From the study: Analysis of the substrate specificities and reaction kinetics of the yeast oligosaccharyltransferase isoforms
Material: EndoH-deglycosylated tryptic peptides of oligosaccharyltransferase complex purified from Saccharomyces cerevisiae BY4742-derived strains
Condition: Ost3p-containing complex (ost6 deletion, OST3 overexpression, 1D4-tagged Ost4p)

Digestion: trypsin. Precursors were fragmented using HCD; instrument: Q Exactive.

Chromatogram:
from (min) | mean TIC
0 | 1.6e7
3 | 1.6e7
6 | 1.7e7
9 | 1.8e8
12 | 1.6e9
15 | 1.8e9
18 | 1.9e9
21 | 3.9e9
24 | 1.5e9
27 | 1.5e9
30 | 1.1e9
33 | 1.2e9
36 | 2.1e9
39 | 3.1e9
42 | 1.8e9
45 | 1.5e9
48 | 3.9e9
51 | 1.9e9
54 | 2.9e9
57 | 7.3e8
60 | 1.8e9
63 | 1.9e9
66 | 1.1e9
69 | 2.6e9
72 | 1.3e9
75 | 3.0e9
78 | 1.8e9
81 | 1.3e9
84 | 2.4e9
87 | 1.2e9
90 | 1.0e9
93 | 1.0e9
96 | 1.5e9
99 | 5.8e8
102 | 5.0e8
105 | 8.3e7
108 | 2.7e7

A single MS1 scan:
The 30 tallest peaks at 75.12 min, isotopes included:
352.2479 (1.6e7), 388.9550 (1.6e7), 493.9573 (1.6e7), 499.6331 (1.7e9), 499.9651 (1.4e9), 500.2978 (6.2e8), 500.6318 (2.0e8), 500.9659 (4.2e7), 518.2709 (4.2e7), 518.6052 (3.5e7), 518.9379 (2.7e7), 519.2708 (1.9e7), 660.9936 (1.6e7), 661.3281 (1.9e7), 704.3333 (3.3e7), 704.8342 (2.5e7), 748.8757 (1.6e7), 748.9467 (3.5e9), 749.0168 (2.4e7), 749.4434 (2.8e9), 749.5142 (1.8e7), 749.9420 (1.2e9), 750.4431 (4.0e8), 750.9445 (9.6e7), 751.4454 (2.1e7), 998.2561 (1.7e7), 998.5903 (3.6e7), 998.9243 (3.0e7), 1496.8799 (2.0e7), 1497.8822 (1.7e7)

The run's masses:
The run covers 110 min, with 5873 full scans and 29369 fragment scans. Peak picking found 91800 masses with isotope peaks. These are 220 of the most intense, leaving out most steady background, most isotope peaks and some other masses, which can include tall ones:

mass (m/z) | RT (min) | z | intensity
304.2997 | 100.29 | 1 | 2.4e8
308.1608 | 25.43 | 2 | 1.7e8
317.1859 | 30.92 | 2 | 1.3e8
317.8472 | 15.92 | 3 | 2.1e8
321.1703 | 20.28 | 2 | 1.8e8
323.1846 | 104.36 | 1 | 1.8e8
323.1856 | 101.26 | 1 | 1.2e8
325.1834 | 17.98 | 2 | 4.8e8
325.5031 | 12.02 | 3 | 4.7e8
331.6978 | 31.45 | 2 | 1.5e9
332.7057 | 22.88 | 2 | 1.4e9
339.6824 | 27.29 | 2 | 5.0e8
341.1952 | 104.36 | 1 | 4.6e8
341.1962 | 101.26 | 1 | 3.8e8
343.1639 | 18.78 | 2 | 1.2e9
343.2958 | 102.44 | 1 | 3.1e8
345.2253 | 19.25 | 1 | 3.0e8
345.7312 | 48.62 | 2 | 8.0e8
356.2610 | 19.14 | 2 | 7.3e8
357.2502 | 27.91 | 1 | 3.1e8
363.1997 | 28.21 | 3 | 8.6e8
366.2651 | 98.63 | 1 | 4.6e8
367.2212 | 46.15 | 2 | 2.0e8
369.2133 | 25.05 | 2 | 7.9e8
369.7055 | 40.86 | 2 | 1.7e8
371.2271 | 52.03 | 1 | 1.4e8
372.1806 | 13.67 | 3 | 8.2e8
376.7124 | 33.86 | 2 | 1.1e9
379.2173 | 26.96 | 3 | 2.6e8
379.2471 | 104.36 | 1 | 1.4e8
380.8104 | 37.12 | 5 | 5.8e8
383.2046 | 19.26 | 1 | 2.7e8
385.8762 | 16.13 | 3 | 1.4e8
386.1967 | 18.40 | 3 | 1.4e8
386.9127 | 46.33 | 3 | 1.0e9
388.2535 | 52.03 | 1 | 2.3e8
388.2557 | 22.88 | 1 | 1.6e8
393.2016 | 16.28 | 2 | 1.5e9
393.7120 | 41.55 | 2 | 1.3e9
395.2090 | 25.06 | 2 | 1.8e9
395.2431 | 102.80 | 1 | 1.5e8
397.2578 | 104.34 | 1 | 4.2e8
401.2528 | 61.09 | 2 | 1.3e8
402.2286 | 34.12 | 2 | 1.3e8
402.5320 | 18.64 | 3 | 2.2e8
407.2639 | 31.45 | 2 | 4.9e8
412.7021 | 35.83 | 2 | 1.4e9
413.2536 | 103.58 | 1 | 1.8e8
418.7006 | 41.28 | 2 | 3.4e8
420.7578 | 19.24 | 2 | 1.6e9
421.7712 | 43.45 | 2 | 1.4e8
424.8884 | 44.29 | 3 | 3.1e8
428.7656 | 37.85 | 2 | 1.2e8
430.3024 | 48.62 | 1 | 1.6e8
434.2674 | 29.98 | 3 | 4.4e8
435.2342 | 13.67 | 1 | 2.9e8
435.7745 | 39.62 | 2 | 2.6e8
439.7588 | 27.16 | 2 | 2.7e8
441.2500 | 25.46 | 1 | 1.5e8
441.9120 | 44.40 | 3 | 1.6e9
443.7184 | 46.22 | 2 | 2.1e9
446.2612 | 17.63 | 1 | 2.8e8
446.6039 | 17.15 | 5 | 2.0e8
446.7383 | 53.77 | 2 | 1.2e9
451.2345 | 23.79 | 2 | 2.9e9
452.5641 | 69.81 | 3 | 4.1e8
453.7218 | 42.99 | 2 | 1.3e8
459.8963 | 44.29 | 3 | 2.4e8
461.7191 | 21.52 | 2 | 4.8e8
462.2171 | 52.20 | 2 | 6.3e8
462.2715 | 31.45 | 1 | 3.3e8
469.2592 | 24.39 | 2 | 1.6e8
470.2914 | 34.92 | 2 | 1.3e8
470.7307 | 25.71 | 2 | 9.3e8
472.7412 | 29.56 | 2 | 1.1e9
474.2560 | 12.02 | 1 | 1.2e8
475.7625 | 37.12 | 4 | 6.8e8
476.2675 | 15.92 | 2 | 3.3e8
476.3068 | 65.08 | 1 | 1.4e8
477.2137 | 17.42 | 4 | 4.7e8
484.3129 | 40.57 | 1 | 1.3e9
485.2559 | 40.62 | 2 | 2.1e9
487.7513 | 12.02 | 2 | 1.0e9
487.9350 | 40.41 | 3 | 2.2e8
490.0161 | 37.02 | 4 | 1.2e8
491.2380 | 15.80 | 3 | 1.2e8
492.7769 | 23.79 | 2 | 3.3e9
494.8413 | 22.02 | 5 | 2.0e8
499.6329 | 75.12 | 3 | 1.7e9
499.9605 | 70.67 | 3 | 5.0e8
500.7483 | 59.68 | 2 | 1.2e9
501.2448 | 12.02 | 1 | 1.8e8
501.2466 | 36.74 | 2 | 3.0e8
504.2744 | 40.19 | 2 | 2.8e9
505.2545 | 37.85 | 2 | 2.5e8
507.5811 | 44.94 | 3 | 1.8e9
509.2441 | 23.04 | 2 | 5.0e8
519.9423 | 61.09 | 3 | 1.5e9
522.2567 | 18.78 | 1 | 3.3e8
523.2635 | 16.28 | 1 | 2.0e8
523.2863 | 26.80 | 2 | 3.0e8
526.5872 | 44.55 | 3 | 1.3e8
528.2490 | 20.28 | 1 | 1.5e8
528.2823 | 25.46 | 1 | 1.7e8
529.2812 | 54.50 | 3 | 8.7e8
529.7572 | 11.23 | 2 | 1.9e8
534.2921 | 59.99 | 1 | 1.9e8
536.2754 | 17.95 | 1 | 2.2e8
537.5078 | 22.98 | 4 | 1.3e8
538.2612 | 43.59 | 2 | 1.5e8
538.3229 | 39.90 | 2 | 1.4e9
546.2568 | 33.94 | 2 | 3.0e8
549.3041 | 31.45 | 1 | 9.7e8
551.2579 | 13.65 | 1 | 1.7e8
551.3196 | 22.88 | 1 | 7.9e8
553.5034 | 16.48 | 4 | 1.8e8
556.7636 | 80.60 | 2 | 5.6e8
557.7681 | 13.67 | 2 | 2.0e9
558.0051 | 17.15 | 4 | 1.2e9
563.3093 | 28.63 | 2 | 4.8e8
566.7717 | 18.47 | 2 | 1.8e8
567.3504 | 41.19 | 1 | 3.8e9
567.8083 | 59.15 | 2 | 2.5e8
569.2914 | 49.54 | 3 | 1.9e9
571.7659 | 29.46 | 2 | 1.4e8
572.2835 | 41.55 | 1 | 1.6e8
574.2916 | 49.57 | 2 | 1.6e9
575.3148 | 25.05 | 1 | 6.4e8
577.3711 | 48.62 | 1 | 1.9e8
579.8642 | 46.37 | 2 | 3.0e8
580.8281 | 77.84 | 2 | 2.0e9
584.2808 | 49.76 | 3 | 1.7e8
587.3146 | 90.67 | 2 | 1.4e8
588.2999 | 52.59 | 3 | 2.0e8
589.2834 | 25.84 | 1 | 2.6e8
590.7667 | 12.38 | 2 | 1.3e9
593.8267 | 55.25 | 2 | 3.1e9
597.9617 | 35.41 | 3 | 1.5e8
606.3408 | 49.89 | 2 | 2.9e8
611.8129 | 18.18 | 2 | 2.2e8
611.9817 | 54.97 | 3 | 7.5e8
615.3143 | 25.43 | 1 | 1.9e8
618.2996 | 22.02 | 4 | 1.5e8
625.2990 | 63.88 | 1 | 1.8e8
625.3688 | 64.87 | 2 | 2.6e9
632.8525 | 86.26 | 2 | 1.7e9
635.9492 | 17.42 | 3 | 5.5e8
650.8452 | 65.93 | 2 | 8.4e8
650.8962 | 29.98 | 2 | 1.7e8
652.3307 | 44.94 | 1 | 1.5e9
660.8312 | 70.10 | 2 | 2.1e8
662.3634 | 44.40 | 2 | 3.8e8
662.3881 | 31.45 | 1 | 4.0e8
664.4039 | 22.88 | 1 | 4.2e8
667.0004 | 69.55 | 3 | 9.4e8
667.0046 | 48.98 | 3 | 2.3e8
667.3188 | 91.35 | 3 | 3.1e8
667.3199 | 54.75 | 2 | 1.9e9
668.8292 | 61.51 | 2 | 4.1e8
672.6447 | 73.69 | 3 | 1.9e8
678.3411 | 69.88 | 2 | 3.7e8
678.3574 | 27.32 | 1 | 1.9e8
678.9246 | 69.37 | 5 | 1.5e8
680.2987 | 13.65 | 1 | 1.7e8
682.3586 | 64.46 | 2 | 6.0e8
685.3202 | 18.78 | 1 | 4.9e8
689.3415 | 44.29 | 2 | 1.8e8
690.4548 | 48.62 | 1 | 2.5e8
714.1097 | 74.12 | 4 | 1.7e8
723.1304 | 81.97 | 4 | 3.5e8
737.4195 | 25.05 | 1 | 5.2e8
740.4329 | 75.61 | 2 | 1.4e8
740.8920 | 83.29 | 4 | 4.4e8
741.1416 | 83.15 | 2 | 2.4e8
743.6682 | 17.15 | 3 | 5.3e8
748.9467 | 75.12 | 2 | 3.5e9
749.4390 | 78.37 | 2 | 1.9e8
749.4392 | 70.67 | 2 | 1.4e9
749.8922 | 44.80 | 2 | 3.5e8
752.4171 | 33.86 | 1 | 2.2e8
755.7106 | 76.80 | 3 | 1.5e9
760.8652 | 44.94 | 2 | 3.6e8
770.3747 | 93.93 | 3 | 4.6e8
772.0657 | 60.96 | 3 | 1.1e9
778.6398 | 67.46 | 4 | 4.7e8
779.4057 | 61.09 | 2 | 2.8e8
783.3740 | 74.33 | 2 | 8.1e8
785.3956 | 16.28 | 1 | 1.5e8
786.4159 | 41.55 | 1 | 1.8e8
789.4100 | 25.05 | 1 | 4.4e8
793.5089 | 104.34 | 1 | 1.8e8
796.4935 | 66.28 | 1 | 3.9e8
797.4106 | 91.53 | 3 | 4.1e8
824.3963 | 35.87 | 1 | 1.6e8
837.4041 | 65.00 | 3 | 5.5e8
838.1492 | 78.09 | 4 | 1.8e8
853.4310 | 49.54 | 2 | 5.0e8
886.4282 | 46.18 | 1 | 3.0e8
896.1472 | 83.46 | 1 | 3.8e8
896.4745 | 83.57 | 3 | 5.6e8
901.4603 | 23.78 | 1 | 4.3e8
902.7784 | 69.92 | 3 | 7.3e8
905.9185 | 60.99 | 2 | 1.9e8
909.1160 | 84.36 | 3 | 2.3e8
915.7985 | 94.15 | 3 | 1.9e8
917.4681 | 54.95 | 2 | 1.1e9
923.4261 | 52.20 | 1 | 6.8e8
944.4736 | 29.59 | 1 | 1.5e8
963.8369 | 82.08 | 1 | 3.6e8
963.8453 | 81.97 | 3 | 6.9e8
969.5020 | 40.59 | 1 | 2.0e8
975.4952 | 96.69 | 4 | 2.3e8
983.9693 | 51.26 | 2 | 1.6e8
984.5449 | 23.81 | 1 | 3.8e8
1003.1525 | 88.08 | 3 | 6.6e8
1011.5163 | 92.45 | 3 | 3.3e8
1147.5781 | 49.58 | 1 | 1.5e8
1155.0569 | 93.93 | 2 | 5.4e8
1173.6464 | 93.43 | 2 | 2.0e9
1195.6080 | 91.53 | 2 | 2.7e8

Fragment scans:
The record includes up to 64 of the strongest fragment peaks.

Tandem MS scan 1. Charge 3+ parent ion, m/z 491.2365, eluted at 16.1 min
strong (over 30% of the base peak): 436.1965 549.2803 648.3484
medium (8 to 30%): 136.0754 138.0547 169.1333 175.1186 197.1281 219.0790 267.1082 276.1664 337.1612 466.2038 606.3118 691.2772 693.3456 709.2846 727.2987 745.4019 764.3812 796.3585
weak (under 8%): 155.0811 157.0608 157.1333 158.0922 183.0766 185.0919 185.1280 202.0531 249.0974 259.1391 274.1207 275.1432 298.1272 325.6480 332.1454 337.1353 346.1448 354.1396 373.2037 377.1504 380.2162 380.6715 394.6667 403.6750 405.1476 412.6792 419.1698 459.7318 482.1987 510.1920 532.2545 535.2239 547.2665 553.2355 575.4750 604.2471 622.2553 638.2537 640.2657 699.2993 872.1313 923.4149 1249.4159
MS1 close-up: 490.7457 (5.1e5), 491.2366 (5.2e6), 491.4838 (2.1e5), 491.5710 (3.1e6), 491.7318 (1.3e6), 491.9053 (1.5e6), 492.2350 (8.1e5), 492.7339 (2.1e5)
Interpretation: AQHESSSPVLC[Carbamidomethyl]TR [99%]
From: mRNA export factor GLE2 (GLE2, P40066)
Identified fragments:
158.0922 → y1-NH3
169.1333 → internal-PV-CO
175.1186 → y1
183.0766 → b2-NH3
185.0919 → internal-SP
197.1281 → internal-PV
249.0974 → internal-HE-H2O
259.1391 → y2-NH3
267.1082 → internal-HE
274.1207 → internal-LC[Carbamidomethyl]
275.1432 → y4^2
276.1664 → y2
337.1612 → b3
354.1396 → internal-HES
373.2037 → y6^2
403.6750 → b8-H2O^2
412.6792 → b8^2
419.1698 → y3-NH3
436.1965 → y3
466.2038 → b4
482.1987 → internal-QHES
532.2545 → y4-NH3
535.2239 → b5-H2O
549.2803 → y4
553.2355 → b5
622.2553 → b6-H2O
640.2657 → b6
648.3484 → y5
699.2993 → a7
709.2846 → b7-H2O
727.2987 → b7
745.4019 → y6
923.4149 → b9

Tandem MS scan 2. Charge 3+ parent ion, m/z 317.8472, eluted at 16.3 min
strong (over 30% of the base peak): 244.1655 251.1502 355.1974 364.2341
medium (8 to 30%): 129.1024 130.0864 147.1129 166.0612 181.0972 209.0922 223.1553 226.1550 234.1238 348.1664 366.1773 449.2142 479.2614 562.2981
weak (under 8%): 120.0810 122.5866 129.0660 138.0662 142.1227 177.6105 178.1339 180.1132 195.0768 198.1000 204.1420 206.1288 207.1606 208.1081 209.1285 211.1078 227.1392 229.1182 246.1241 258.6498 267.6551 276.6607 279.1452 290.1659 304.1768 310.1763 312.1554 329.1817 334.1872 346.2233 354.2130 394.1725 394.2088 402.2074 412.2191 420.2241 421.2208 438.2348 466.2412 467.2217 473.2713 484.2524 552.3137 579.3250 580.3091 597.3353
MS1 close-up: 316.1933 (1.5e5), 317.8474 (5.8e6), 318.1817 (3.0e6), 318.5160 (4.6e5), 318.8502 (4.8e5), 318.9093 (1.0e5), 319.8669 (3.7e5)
Interpretation: IHLDTQPK [99%]
From: Dolichyl-diphosphooligosaccharide--protein glycosyltransferase subunit OST5 (OST5, Q92316)
Identified fragments:
122.5866 → y2^2
129.1024 → y1-H2O
130.0864 → y1-NH3
147.1129 → y1
223.1553 → a2
226.1550 → y2-H2O
227.1392 → y2-NH3
229.1182 → internal-LD
244.1655 → y2
251.1502 → b2
346.2233 → b3-H2O
354.2130 → y3-H2O
355.1974 → y3-NH3
364.2341 → b3
366.1773 → internal-HLD
394.2088 → b7-H2O^2
467.2217 → internal-HLDT
473.2713 → y4
479.2614 → b4
552.3137 → a5
562.2981 → b5-H2O
580.3091 → b5

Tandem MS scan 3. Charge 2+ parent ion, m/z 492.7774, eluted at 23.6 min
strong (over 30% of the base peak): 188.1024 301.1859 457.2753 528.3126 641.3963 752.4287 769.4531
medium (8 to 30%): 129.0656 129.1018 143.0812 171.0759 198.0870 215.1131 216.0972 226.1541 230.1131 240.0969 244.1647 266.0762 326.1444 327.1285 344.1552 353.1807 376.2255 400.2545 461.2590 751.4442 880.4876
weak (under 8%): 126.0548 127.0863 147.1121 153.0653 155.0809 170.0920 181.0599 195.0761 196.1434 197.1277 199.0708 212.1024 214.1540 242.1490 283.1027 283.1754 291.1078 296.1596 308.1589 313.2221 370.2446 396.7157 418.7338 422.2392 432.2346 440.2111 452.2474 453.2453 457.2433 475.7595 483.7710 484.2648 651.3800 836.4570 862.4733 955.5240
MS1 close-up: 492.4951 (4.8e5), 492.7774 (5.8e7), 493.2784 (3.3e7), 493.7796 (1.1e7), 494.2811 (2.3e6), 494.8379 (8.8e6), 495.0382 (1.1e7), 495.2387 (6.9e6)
Interpretation: NTQLAGVGPK [99%]
From: Dolichyl-diphosphooligosaccharide--protein glycosyltransferase subunit 3 (OST3, P48439)
Identified fragments:
127.0863 → internal-GP-CO
129.0656 → internal-AG
129.1018 → y1-H2O
147.1121 → y1
155.0809 → internal-GP
188.1024 → a2
198.0870 → b2-H2O
199.0708 → b2-NH3
212.1024 → internal-TQ-H2O
214.1540 → internal-QL-CO
216.0972 → b2
226.1541 → y2-H2O
230.1131 → internal-TQ
242.1490 → internal-QL
244.1647 → y2
283.1754 → y3-H2O
301.1859 → y3
326.1444 → b3-H2O
327.1285 → b3-NH3
344.1552 → b3
400.2545 → y4
440.2111 → b4-NH3
457.2433 → b4
457.2753 → y5
483.7710 → parent-H2O^2
484.2648 → parent-NH3^2
528.3126 → y6
641.3963 → y7
752.4287 → y8-NH3
769.4531 → y8

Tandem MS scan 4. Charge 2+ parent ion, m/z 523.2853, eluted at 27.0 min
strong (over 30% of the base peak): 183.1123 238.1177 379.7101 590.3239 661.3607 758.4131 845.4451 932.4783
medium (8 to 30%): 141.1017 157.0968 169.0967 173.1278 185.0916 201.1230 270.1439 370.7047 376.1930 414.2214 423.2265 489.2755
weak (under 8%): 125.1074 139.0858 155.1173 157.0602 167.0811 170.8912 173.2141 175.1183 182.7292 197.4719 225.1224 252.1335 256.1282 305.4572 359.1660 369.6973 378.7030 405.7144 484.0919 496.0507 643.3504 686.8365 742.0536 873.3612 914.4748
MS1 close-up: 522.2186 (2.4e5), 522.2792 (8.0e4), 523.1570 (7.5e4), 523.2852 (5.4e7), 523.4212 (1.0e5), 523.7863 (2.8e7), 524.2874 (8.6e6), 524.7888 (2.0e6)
Interpretation: LSSPATLNSR [99%]
From: Trypsin (P00761, Sus scrofa), a common contaminant
Identified fragments:
141.1017 → internal-PA-CO
157.0968 → internal-SP-CO
167.0811 → internal-SP-H2O
169.0967 → internal-PA
173.1278 → a2
175.1183 → y1
183.1123 → b2-H2O
185.0916 → internal-SP
201.1230 → b2
238.1177 → internal-SPA-H2O
256.1282 → internal-SPA
270.1439 → b3-H2O
359.1660 → y3-NH3
370.7047 → y7-H2O^2
376.1930 → y3
379.7101 → y7^2
414.2214 → y8-H2O^2
423.2265 → y8^2
489.2755 → y4
590.3239 → y5
643.3504 → y6-H2O
661.3607 → y6
758.4131 → y7
845.4451 → y8
914.4748 → y9-H2O
932.4783 → y9

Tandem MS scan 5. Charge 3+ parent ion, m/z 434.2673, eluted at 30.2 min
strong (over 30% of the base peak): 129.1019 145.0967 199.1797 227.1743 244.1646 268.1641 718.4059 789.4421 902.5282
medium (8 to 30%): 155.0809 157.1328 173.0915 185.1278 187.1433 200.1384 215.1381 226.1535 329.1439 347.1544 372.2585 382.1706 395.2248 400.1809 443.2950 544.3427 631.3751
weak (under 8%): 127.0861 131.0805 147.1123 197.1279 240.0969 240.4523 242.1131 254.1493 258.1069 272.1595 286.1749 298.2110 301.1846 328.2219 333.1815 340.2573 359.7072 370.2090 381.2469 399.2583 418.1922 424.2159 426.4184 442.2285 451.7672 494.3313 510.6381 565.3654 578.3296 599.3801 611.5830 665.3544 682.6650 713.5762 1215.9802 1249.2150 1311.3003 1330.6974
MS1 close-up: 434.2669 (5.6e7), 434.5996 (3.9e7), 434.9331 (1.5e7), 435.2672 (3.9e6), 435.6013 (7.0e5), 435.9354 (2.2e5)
Interpretation: ATLILASSTAKPK [99%]
From: Dolichyl-diphosphooligosaccharide--protein glycosyltransferase subunit SWP1 (SWP1, Q02795)
Identified fragments:
129.1019 → y1-H2O
145.0967 → a2
147.1123 → y1
155.0809 → b2-H2O
157.1328 → internal-LA-CO
173.0915 → b2
185.1278 → internal-LA
187.1433 → internal-TL-CO
197.1279 → internal-TL-H2O
199.1797 → internal-LI-CO
200.1384 → internal-AK
215.1381 → internal-TL
226.1535 → y2-H2O
227.1743 → internal-LI
244.1646 → y2
254.1493 → internal-LAS-H2O
268.1641 → b3-H2O
272.1595 → internal-LAS
286.1749 → b3
298.2110 → internal-ILA
301.1846 → internal-TAK
328.2219 → internal-TLI
340.2573 → internal-LIL
347.1544 → internal-ASST
359.7072 → y7^2
372.2585 → y3
381.2469 → b4-H2O
395.2248 → y8^2
399.2583 → b4
443.2950 → y4
451.7672 → y9^2
494.3313 → b5-H2O
544.3427 → y5
565.3654 → b6-H2O
631.3751 → y6
718.4059 → y7
789.4421 → y8
902.5282 → y9

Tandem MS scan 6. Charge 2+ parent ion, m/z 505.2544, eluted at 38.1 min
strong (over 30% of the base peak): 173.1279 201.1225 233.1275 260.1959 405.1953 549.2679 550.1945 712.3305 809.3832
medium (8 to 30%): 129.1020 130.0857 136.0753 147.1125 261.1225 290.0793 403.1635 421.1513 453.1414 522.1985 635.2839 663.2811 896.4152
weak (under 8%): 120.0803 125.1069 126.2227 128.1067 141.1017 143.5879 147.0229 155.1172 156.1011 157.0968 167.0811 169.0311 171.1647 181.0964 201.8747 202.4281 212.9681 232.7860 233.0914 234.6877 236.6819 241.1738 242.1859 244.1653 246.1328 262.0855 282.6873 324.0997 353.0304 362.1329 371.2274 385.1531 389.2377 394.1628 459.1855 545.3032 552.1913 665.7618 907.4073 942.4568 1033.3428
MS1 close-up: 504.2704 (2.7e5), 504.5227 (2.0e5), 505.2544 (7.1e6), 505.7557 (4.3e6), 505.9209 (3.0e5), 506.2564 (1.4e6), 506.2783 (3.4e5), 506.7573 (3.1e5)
Interpretation: LSPYC[Carbamidomethyl]ELK [99%]
From: Phosphatidylethanolamine N-methyltransferase (CHO2, P05374)
Identified fragments:
129.1020 → y1-H2O
130.0857 → y1-NH3
136.0753 → immonium Y
147.1125 → y1
173.1279 → a2
201.1225 → b2
233.1275 → internal-PY-CO
242.1859 → y2-H2O
260.1959 → y2
261.1225 → internal-PY
262.0855 → internal-C[Carbamidomethyl]E-CO
290.0793 → internal-C[Carbamidomethyl]E
324.0997 → internal-YC[Carbamidomethyl]
371.2274 → y3-H2O
385.1531 → internal-C[Carbamidomethyl]EL-H2O
389.2377 → y3
403.1635 → internal-C[Carbamidomethyl]EL
405.1953 → y6^2
421.1513 → internal-PYC[Carbamidomethyl]
453.1414 → internal-YC[Carbamidomethyl]E
549.2679 → y4
550.1945 → internal-PYC[Carbamidomethyl]E
663.2811 → internal-PYC[Carbamidomethyl]EL
712.3305 → y5
809.3832 → y6
896.4152 → y7

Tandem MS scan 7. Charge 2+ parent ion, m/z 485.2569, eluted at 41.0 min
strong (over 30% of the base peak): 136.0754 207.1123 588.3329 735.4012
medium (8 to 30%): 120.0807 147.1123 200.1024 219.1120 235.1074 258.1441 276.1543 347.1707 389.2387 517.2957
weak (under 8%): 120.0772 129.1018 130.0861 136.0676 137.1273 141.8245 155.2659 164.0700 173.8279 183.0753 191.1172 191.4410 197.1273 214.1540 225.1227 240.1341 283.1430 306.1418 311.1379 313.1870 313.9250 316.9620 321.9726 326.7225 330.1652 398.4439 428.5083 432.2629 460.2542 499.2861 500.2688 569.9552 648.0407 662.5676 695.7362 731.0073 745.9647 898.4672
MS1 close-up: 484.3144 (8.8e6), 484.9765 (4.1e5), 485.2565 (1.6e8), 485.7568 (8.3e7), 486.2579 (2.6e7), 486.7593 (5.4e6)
Interpretation: AYFAQIEK [99%]
From: Dolichyl-diphosphooligosaccharide--protein glycosyltransferase subunit OST2 (OST2, P46964)
Identified fragments:
120.0807 → immonium F
129.1018 → y1-H2O
130.0861 → y1-NH3
136.0754 → immonium Y
147.1123 → y1
191.1172 → internal-FA-CO
200.1024 → internal-AQ
207.1123 → a2
219.1120 → internal-FA
235.1074 → b2
258.1441 → y2-H2O
276.1543 → y2
283.1430 → internal-YF-CO
311.1379 → internal-YF
313.1870 → internal-AQI
347.1707 → internal-FAQ
389.2387 → y3
460.2542 → internal-FAQI
499.2861 → y4-H2O
500.2688 → y4-NH3
517.2957 → y4
588.3329 → y5
735.4012 → y6
898.4672 → y7

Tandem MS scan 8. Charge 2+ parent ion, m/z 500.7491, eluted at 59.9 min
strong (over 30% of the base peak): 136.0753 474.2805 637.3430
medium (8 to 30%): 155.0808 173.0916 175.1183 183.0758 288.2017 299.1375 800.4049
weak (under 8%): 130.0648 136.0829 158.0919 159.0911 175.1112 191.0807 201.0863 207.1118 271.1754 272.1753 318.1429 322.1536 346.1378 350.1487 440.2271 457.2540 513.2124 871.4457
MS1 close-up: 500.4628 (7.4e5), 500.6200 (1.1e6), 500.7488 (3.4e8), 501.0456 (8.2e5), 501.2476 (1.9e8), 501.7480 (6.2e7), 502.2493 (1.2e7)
Interpretation: EAYYWLR [99%]
From: Dolichyl-diphosphooligosaccharide--protein glycosyltransferase subunit STT3 (STT3, P39007)
Identified fragments:
136.0753 → immonium Y
158.0919 → y1-NH3
159.0911 → immonium W
173.0916 → a2
175.1183 → y1
183.0758 → b2-H2O
201.0863 → b2
271.1754 → y2-NH3
288.2017 → y2
322.1536 → internal-YW-CO
346.1378 → b3-H2O
350.1487 → internal-YW
457.2540 → y3-NH3
474.2805 → y3
513.2124 → internal-YYW
637.3430 → y4
800.4049 → y5
871.4457 → y6

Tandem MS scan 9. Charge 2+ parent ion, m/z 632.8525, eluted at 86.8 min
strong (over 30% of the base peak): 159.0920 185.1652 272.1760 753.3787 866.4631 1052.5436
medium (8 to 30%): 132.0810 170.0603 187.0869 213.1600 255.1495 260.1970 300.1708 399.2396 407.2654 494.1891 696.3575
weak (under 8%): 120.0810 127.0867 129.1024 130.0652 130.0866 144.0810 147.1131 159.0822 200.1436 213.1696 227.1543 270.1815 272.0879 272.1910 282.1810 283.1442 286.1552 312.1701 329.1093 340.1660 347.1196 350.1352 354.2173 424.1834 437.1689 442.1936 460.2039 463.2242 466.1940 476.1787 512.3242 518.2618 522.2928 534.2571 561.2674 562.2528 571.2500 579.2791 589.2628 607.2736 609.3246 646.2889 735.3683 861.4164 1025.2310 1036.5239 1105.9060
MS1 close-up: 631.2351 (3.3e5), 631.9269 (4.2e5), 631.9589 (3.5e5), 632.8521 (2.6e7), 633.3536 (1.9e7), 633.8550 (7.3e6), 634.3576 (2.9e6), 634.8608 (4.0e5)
Interpretation: LVWIGSSDFLK [99%]
From: Dolichyl-diphosphooligosaccharide--protein glycosyltransferase subunit WBP1 (WBP1, P33767)
Identified fragments:
120.0810 → immonium F
129.1024 → y1-H2O
130.0866 → y1-NH3
147.1131 → y1
159.0920 → immonium W
185.1652 → a2
213.1600 → b2
260.1970 → y2
272.1760 → internal-WI-CO
286.1552 → internal-VW
300.1708 → internal-WI
340.1660 → y6-NH3^2
347.1196 → internal-GSSD
350.1352 → internal-SDF
399.2396 → b3
407.2654 → y3
437.1689 → internal-SSDF
512.3242 → b4
518.2618 → y9-NH3^2
522.2928 → y4
609.3246 → y5
696.3575 → y6
735.3683 → y7-H2O
753.3787 → y7
866.4631 → y8
1052.5436 → y9

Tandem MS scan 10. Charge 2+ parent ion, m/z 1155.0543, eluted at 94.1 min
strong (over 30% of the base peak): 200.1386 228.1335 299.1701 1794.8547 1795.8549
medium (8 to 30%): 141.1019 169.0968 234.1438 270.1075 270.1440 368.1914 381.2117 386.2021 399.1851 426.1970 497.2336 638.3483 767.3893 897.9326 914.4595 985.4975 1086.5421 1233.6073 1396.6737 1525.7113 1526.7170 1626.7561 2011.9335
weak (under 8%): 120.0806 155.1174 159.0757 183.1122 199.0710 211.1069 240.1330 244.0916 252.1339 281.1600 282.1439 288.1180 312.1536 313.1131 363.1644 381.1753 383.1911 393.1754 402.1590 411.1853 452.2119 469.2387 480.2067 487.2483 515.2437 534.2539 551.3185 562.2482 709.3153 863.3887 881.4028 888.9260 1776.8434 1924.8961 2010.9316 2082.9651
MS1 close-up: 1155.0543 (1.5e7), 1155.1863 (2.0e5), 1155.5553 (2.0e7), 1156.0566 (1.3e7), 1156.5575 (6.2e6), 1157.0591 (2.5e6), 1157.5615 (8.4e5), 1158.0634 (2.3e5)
Interpretation: NIASEPATEYFTAFESGIFSK [99%]
From: Dolichyl-diphosphooligosaccharide--protein glycosyltransferase subunit 1 (OST1, P41543)
Identified fragments:
120.0806 → immonium F
141.1019 → internal-PA-CO
159.0757 → internal-AS
169.0968 → internal-PA
200.1386 → a2
211.1069 → b2-NH3
228.1335 → b2
234.1438 → y2
252.1339 → internal-PAT-H2O
270.1075 → internal-ASE-H2O
270.1440 → internal-PAT
281.1600 → b3-H2O
282.1439 → b3-NH3
288.1180 → internal-ASE
299.1701 → b3
368.1914 → b4-H2O
381.2117 → y3
386.2021 → b4
399.1851 → internal-EPAT
487.2483 → a5
497.2336 → b5-H2O
515.2437 → b5
551.3185 → y5
562.2482 → internal-PATEY
638.3483 → y6
709.3153 → internal-PATEYF
767.3893 → y7
888.9260 → y16-H2O^2
897.9326 → y16^2
914.4595 → y8
985.4975 → y9
1086.5421 → y10
1233.6073 → y11
1396.6737 → y12
1525.7113 → y13
1526.7170 → y13 M+1
1626.7561 → y14
1776.8434 → y16-H2O
1794.8547 → y16
1795.8549 → y16 M+1
2010.9316 → y18
2011.9335 → y18 M+1

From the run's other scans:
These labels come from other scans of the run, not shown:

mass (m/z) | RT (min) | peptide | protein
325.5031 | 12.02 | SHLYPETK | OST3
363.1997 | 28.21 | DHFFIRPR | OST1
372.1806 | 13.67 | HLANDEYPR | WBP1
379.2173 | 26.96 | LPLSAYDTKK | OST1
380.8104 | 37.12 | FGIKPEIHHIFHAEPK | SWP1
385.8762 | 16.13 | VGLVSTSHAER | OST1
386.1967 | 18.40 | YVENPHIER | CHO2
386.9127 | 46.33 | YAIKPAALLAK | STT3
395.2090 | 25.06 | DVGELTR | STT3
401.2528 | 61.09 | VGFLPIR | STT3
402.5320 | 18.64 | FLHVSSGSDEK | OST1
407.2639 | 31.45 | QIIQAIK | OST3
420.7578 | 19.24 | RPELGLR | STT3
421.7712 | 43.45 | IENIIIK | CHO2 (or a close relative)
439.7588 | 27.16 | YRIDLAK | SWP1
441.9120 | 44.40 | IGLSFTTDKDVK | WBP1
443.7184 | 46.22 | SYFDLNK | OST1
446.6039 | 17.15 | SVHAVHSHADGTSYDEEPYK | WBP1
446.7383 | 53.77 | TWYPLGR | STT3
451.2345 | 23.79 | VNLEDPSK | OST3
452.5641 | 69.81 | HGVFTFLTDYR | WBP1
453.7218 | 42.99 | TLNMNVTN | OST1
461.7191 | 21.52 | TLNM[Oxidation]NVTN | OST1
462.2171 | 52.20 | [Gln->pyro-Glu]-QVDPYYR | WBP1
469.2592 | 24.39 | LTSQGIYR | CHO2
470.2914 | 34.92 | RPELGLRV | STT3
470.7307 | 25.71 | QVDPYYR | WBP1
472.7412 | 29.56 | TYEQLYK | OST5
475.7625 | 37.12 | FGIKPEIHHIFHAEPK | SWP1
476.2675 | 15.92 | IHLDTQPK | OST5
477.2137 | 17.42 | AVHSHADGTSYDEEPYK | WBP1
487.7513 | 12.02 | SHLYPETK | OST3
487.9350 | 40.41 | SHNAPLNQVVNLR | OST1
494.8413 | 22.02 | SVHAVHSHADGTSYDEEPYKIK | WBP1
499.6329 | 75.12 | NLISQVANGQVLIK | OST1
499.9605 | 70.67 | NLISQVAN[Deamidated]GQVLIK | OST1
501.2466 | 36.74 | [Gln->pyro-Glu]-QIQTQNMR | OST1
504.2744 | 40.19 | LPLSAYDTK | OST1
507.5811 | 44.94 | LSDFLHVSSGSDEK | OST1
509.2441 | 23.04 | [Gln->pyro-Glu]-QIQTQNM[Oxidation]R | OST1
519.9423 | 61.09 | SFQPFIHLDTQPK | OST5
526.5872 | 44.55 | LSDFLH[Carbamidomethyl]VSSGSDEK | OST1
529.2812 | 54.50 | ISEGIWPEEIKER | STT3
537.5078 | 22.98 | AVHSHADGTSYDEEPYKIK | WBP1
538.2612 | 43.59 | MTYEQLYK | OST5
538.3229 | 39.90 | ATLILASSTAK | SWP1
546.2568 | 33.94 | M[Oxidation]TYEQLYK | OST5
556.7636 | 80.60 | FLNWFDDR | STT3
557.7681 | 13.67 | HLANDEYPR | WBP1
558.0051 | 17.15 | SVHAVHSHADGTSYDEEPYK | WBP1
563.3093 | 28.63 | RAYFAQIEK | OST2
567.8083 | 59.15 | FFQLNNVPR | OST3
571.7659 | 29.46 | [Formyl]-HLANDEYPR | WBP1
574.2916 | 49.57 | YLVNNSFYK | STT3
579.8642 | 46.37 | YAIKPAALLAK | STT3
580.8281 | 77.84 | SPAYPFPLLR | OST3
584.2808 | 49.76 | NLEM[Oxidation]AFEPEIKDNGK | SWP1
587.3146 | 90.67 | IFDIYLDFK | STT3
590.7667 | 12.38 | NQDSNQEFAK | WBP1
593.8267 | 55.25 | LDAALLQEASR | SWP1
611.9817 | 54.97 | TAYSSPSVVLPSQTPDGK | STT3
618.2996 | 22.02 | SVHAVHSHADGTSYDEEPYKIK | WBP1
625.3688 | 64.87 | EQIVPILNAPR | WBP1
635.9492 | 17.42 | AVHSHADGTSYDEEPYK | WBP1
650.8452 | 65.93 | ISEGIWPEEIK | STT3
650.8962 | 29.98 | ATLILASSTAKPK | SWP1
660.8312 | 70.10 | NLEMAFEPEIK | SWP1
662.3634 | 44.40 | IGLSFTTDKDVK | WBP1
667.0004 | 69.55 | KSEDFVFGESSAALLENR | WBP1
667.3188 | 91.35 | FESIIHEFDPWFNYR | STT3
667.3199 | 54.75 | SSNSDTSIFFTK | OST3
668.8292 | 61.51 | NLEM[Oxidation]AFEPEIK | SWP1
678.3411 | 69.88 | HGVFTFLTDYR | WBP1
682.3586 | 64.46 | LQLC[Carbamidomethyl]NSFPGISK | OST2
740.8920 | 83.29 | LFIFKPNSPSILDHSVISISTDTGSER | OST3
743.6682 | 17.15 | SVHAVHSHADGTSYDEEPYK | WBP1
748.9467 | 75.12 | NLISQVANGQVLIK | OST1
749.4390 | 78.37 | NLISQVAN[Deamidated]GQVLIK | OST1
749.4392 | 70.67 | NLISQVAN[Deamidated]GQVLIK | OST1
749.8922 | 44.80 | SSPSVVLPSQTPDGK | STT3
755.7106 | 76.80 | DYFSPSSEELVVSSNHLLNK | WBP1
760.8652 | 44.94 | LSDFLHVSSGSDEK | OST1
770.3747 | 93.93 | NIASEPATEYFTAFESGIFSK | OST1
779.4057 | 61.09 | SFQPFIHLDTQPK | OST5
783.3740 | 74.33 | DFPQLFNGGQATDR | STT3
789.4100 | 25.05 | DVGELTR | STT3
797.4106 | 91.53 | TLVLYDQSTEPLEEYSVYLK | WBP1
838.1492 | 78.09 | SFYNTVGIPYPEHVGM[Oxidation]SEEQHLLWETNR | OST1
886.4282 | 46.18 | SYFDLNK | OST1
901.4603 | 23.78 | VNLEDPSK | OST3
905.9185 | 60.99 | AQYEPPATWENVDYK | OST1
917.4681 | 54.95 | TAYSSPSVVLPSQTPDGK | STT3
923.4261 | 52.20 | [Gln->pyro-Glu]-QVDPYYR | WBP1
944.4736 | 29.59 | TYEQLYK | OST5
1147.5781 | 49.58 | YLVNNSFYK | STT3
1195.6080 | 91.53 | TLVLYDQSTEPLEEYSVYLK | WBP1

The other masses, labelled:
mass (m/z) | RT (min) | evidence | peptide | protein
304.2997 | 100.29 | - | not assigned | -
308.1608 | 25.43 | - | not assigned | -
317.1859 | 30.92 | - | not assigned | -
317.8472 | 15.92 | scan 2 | IHLDTQPK | OST5
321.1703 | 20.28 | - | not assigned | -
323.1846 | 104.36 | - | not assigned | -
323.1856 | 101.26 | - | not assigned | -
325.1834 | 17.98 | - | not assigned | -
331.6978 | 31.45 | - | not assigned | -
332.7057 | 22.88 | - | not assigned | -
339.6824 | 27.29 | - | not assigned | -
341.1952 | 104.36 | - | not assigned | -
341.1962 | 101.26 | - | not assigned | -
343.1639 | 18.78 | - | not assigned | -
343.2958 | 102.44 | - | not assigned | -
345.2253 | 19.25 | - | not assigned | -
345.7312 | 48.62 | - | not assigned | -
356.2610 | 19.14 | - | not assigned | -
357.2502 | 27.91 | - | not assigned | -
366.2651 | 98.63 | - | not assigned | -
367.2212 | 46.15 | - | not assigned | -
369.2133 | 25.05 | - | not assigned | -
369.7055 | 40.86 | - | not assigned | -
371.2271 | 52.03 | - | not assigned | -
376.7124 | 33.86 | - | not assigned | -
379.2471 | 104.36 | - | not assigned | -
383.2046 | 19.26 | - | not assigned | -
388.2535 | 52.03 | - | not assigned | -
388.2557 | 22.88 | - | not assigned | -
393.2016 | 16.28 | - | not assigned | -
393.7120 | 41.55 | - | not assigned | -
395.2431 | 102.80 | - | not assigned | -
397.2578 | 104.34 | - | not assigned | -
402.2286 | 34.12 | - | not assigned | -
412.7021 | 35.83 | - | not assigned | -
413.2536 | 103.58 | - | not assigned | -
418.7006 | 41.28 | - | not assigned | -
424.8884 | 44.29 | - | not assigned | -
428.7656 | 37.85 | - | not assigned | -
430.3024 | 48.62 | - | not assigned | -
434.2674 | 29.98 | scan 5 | ATLILASSTAKPK | SWP1
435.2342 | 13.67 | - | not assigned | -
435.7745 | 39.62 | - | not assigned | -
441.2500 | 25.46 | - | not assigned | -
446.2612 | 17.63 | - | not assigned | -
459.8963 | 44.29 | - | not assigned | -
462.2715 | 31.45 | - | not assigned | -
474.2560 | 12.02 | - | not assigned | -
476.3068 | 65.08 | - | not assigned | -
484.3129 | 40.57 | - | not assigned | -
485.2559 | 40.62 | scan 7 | AYFAQIEK | OST2
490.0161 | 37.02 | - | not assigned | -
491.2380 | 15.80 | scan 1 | AQHESSSPVLC[Carbamidomethyl]TR | GLE2
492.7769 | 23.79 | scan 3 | NTQLAGVGPK | OST3
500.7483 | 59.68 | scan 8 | EAYYWLR | STT3
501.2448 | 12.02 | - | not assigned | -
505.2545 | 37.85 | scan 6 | LSPYC[Carbamidomethyl]ELK | CHO2
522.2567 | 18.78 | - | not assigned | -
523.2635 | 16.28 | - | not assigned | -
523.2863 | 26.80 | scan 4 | LSSPATLNSR | Trypsin (P00761) of Sus scrofa, a contaminant
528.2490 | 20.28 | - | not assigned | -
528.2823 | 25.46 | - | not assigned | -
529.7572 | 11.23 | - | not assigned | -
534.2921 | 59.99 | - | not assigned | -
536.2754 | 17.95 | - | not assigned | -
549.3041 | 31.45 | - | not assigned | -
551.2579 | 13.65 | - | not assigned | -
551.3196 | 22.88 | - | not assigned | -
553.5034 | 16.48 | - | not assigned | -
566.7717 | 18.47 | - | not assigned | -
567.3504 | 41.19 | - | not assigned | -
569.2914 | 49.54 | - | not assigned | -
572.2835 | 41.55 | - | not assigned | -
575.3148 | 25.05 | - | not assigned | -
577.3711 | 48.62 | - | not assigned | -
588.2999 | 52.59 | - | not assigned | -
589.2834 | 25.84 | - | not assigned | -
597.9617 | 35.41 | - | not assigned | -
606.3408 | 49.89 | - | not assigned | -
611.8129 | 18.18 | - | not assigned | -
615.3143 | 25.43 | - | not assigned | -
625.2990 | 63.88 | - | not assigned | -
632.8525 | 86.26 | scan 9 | LVWIGSSDFLK | WBP1
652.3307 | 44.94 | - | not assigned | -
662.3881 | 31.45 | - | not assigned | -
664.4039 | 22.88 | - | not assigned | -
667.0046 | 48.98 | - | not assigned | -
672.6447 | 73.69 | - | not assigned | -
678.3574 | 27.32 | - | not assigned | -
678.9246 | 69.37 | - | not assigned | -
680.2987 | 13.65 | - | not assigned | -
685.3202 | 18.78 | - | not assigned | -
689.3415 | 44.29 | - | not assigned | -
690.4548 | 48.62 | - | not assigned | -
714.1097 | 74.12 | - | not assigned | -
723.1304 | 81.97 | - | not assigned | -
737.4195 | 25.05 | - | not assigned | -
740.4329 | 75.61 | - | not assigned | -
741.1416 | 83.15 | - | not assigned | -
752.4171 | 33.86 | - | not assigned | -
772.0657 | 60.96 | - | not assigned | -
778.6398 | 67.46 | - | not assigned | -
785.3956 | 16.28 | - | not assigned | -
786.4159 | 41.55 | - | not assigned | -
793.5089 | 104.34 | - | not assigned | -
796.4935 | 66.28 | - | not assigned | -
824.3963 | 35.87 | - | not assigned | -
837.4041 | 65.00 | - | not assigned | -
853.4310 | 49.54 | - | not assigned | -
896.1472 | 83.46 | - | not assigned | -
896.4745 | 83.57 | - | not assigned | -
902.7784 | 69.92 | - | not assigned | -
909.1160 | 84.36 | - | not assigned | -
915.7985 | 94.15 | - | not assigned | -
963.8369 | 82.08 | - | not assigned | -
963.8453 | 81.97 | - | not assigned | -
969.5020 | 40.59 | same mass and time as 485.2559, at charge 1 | AYFAQIEK | OST2
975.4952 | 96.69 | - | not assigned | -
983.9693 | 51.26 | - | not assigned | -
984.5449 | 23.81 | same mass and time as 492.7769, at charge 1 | NTQLAGVGPK | OST3
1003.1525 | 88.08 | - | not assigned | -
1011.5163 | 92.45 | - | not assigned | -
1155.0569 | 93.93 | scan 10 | NIASEPATEYFTAFESGIFSK | OST1
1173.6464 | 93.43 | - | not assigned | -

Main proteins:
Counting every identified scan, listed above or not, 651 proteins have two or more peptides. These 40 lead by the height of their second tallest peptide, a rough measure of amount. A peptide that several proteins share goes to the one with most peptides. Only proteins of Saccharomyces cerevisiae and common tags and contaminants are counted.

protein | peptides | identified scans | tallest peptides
Dolichyl-diphosphooligosaccharide--protein glycosyltransferase subunit 3 (OST3, P48439) | 43 | 213 | 3.3e9 2.9e9 2.0e9
Dolichyl-diphosphooligosaccharide--protein glycosyltransferase subunit 1 (OST1, P41543) | 127 | 528 | 3.5e9 2.8e9 2.1e9
Dolichyl-diphosphooligosaccharide--protein glycosyltransferase subunit WBP1 (WBP1, P33767) | 120 | 592 | 3.7e9 2.6e9 2.0e9
Dolichyl-diphosphooligosaccharide--protein glycosyltransferase subunit STT3 (STT3, P39007) | 109 | 503 | 2.8e9 2.0e9 1.8e9
Dolichyl-diphosphooligosaccharide--protein glycosyltransferase subunit SWP1 (SWP1, Q02795) | 47 | 312 | 3.1e9 1.4e9 6.8e8
Dolichyl-diphosphooligosaccharide--protein glycosyltransferase subunit OST5 (OST5, Q92316) | 11 | 94 | 1.5e9 1.1e9 3.3e8
Dolichyl-diphosphooligosaccharide--protein glycosyltransferase subunit OST2 (OST2, P46964) | 13 | 77 | 2.1e9 8.6e8 6.0e8
Trypsin (P00761, Sus scrofa), a common contaminant | 13 | 40 | 5.6e8 3.0e8 1.6e8
Phosphatidylethanolamine N-methyltransferase (CHO2, P05374) | 60 | 169 | 2.5e8 1.6e8 1.4e8
Nucleoporin NUP116/NSP116 (NUP116, Q02630) | 41 | 81 | 1.1e8 1.0e8 9.2e7
Nucleoporin NUP57 (NUP57, P48837) | 23 | 44 | 9.4e7 7.5e7 5.3e7
mRNA export factor GLE2 (GLE2, P40066) | 22 | 62 | 1.2e8 7.1e7 6.0e7
Lipid-anchored plasma membrane protein CPP1 (CPP1, P38216) | 3 | 5 | 5.2e7 4.2e7 1.3e6
Keratin, type II cytoskeletal 1 (KRT1, P04264, Homo sapiens), a common contaminant | 37 | 64 | 4.0e7 3.7e7 3.5e7
Nucleoporin NSP1 (NSP1, P14907) | 47 | 97 | 4.8e7 3.6e7 3.5e7
Nucleoporin NUP100/NSP100 (NUP100, Q02629) | 23 | 35 | 4.5e7 3.4e7 3.3e7
Nucleoporin POM152 (POM152, P39685) | 81 | 149 | 4.2e7 3.3e7 3.2e7
Albumin (ALB, P02769, Bos taurus), a common contaminant | 22 | 31 | 6.9e7 3.3e7 1.7e7
E3 ubiquitin-protein ligase RSP5 (RSP5, P39940) | 40 | 70 | 4.6e7 3.0e7 2.8e7
Elongation factor 1-alpha (TEF1, P02994) | 23 | 32 | 3.9e7 3.0e7 2.2e7
Putative aldehyde dehydrogenase-like protein YHR039C (MSC7, P38694) | 31 | 61 | 6.9e7 2.9e7 2.8e7
Nucleoporin NUP49/NSP49 (NUP49, Q02199) | 12 | 28 | 3.6e7 2.5e7 2.4e7
RNA-binding protein VTS1 (VTS1, Q08831) | 21 | 34 | 3.7e7 2.4e7 1.1e7
Endoplasmic reticulum chaperone BiP (KAR2, P16474) | 37 | 60 | 3.7e7 2.2e7 1.6e7
Reticulon-like protein 1 (RTN1, Q04947) | 18 | 26 | 2.4e7 2.1e7 2.0e7
Putative guanine nucleotide-exchange factor SED4 (SED4, P25365) | 20 | 28 | 2.7e7 2.0e7 1.8e7
Nucleoporin NUP60 (NUP60, P39705) | 31 | 46 | 3.3e7 1.6e7 1.3e7
Non-selective voltage-gated ion channel 1 (POR1, P04840) | 18 | 23 | 1.8e7 1.6e7 8.7e6
Dolichyl-phosphate-mannose--protein mannosyltransferase 2 (PMT2, P31382) | 15 | 20 | 1.8e7 1.6e7 4.2e6
C-8 sterol isomerase ERG2 (ERG2, P32352) | 4 | 5 | 2.0e7 1.5e7 9.8e6
Plasma membrane ATPase 1 (PMA1, P05030) | 27 | 38 | 1.9e7 1.4e7 1.3e7
Keratin, type I cytoskeletal 10 (KRT10, P13645, Homo sapiens), a common contaminant | 27 | 35 | 1.5e7 1.4e7 1.3e7
Putative zinc metalloproteinase YIL108W (YIL108W, P40483) | 30 | 46 | 1.5e7 1.3e7 1.2e7
Keratin, type II cytoskeletal 2 epidermal (KRT2, P35908, Homo sapiens), a common contaminant | 29 | 36 | 1.3e7 1.3e7 8.1e6
Keratin, type I cytoskeletal 9 (KRT9, P35527, Homo sapiens), a common contaminant | 23 | 32 | 3.0e7 1.3e7 1.1e7
Protein transport protein SSS1 (SSS1, P35179) | 2 | 3 | 1.7e7 1.3e7
Endoplasmic reticulum mannosyl-oligosaccharide 1,2-alpha-mannosidase (MNS1, P32906) | 25 | 38 | 1.5e7 1.2e7 1.2e7
Fatty acid elongase 2 (ELO2, P25358) | 5 | 9 | 2.3e7 1.2e7 6.6e6
Fatty acid elongase 3 (ELO3, P40319) | 5 | 7 | 1.1e7 1.1e7 6.5e6
Heat shock protein SSA2 (SSA2, P10592) | 30 | 52 | 1.1e7 1.0e7 8.6e6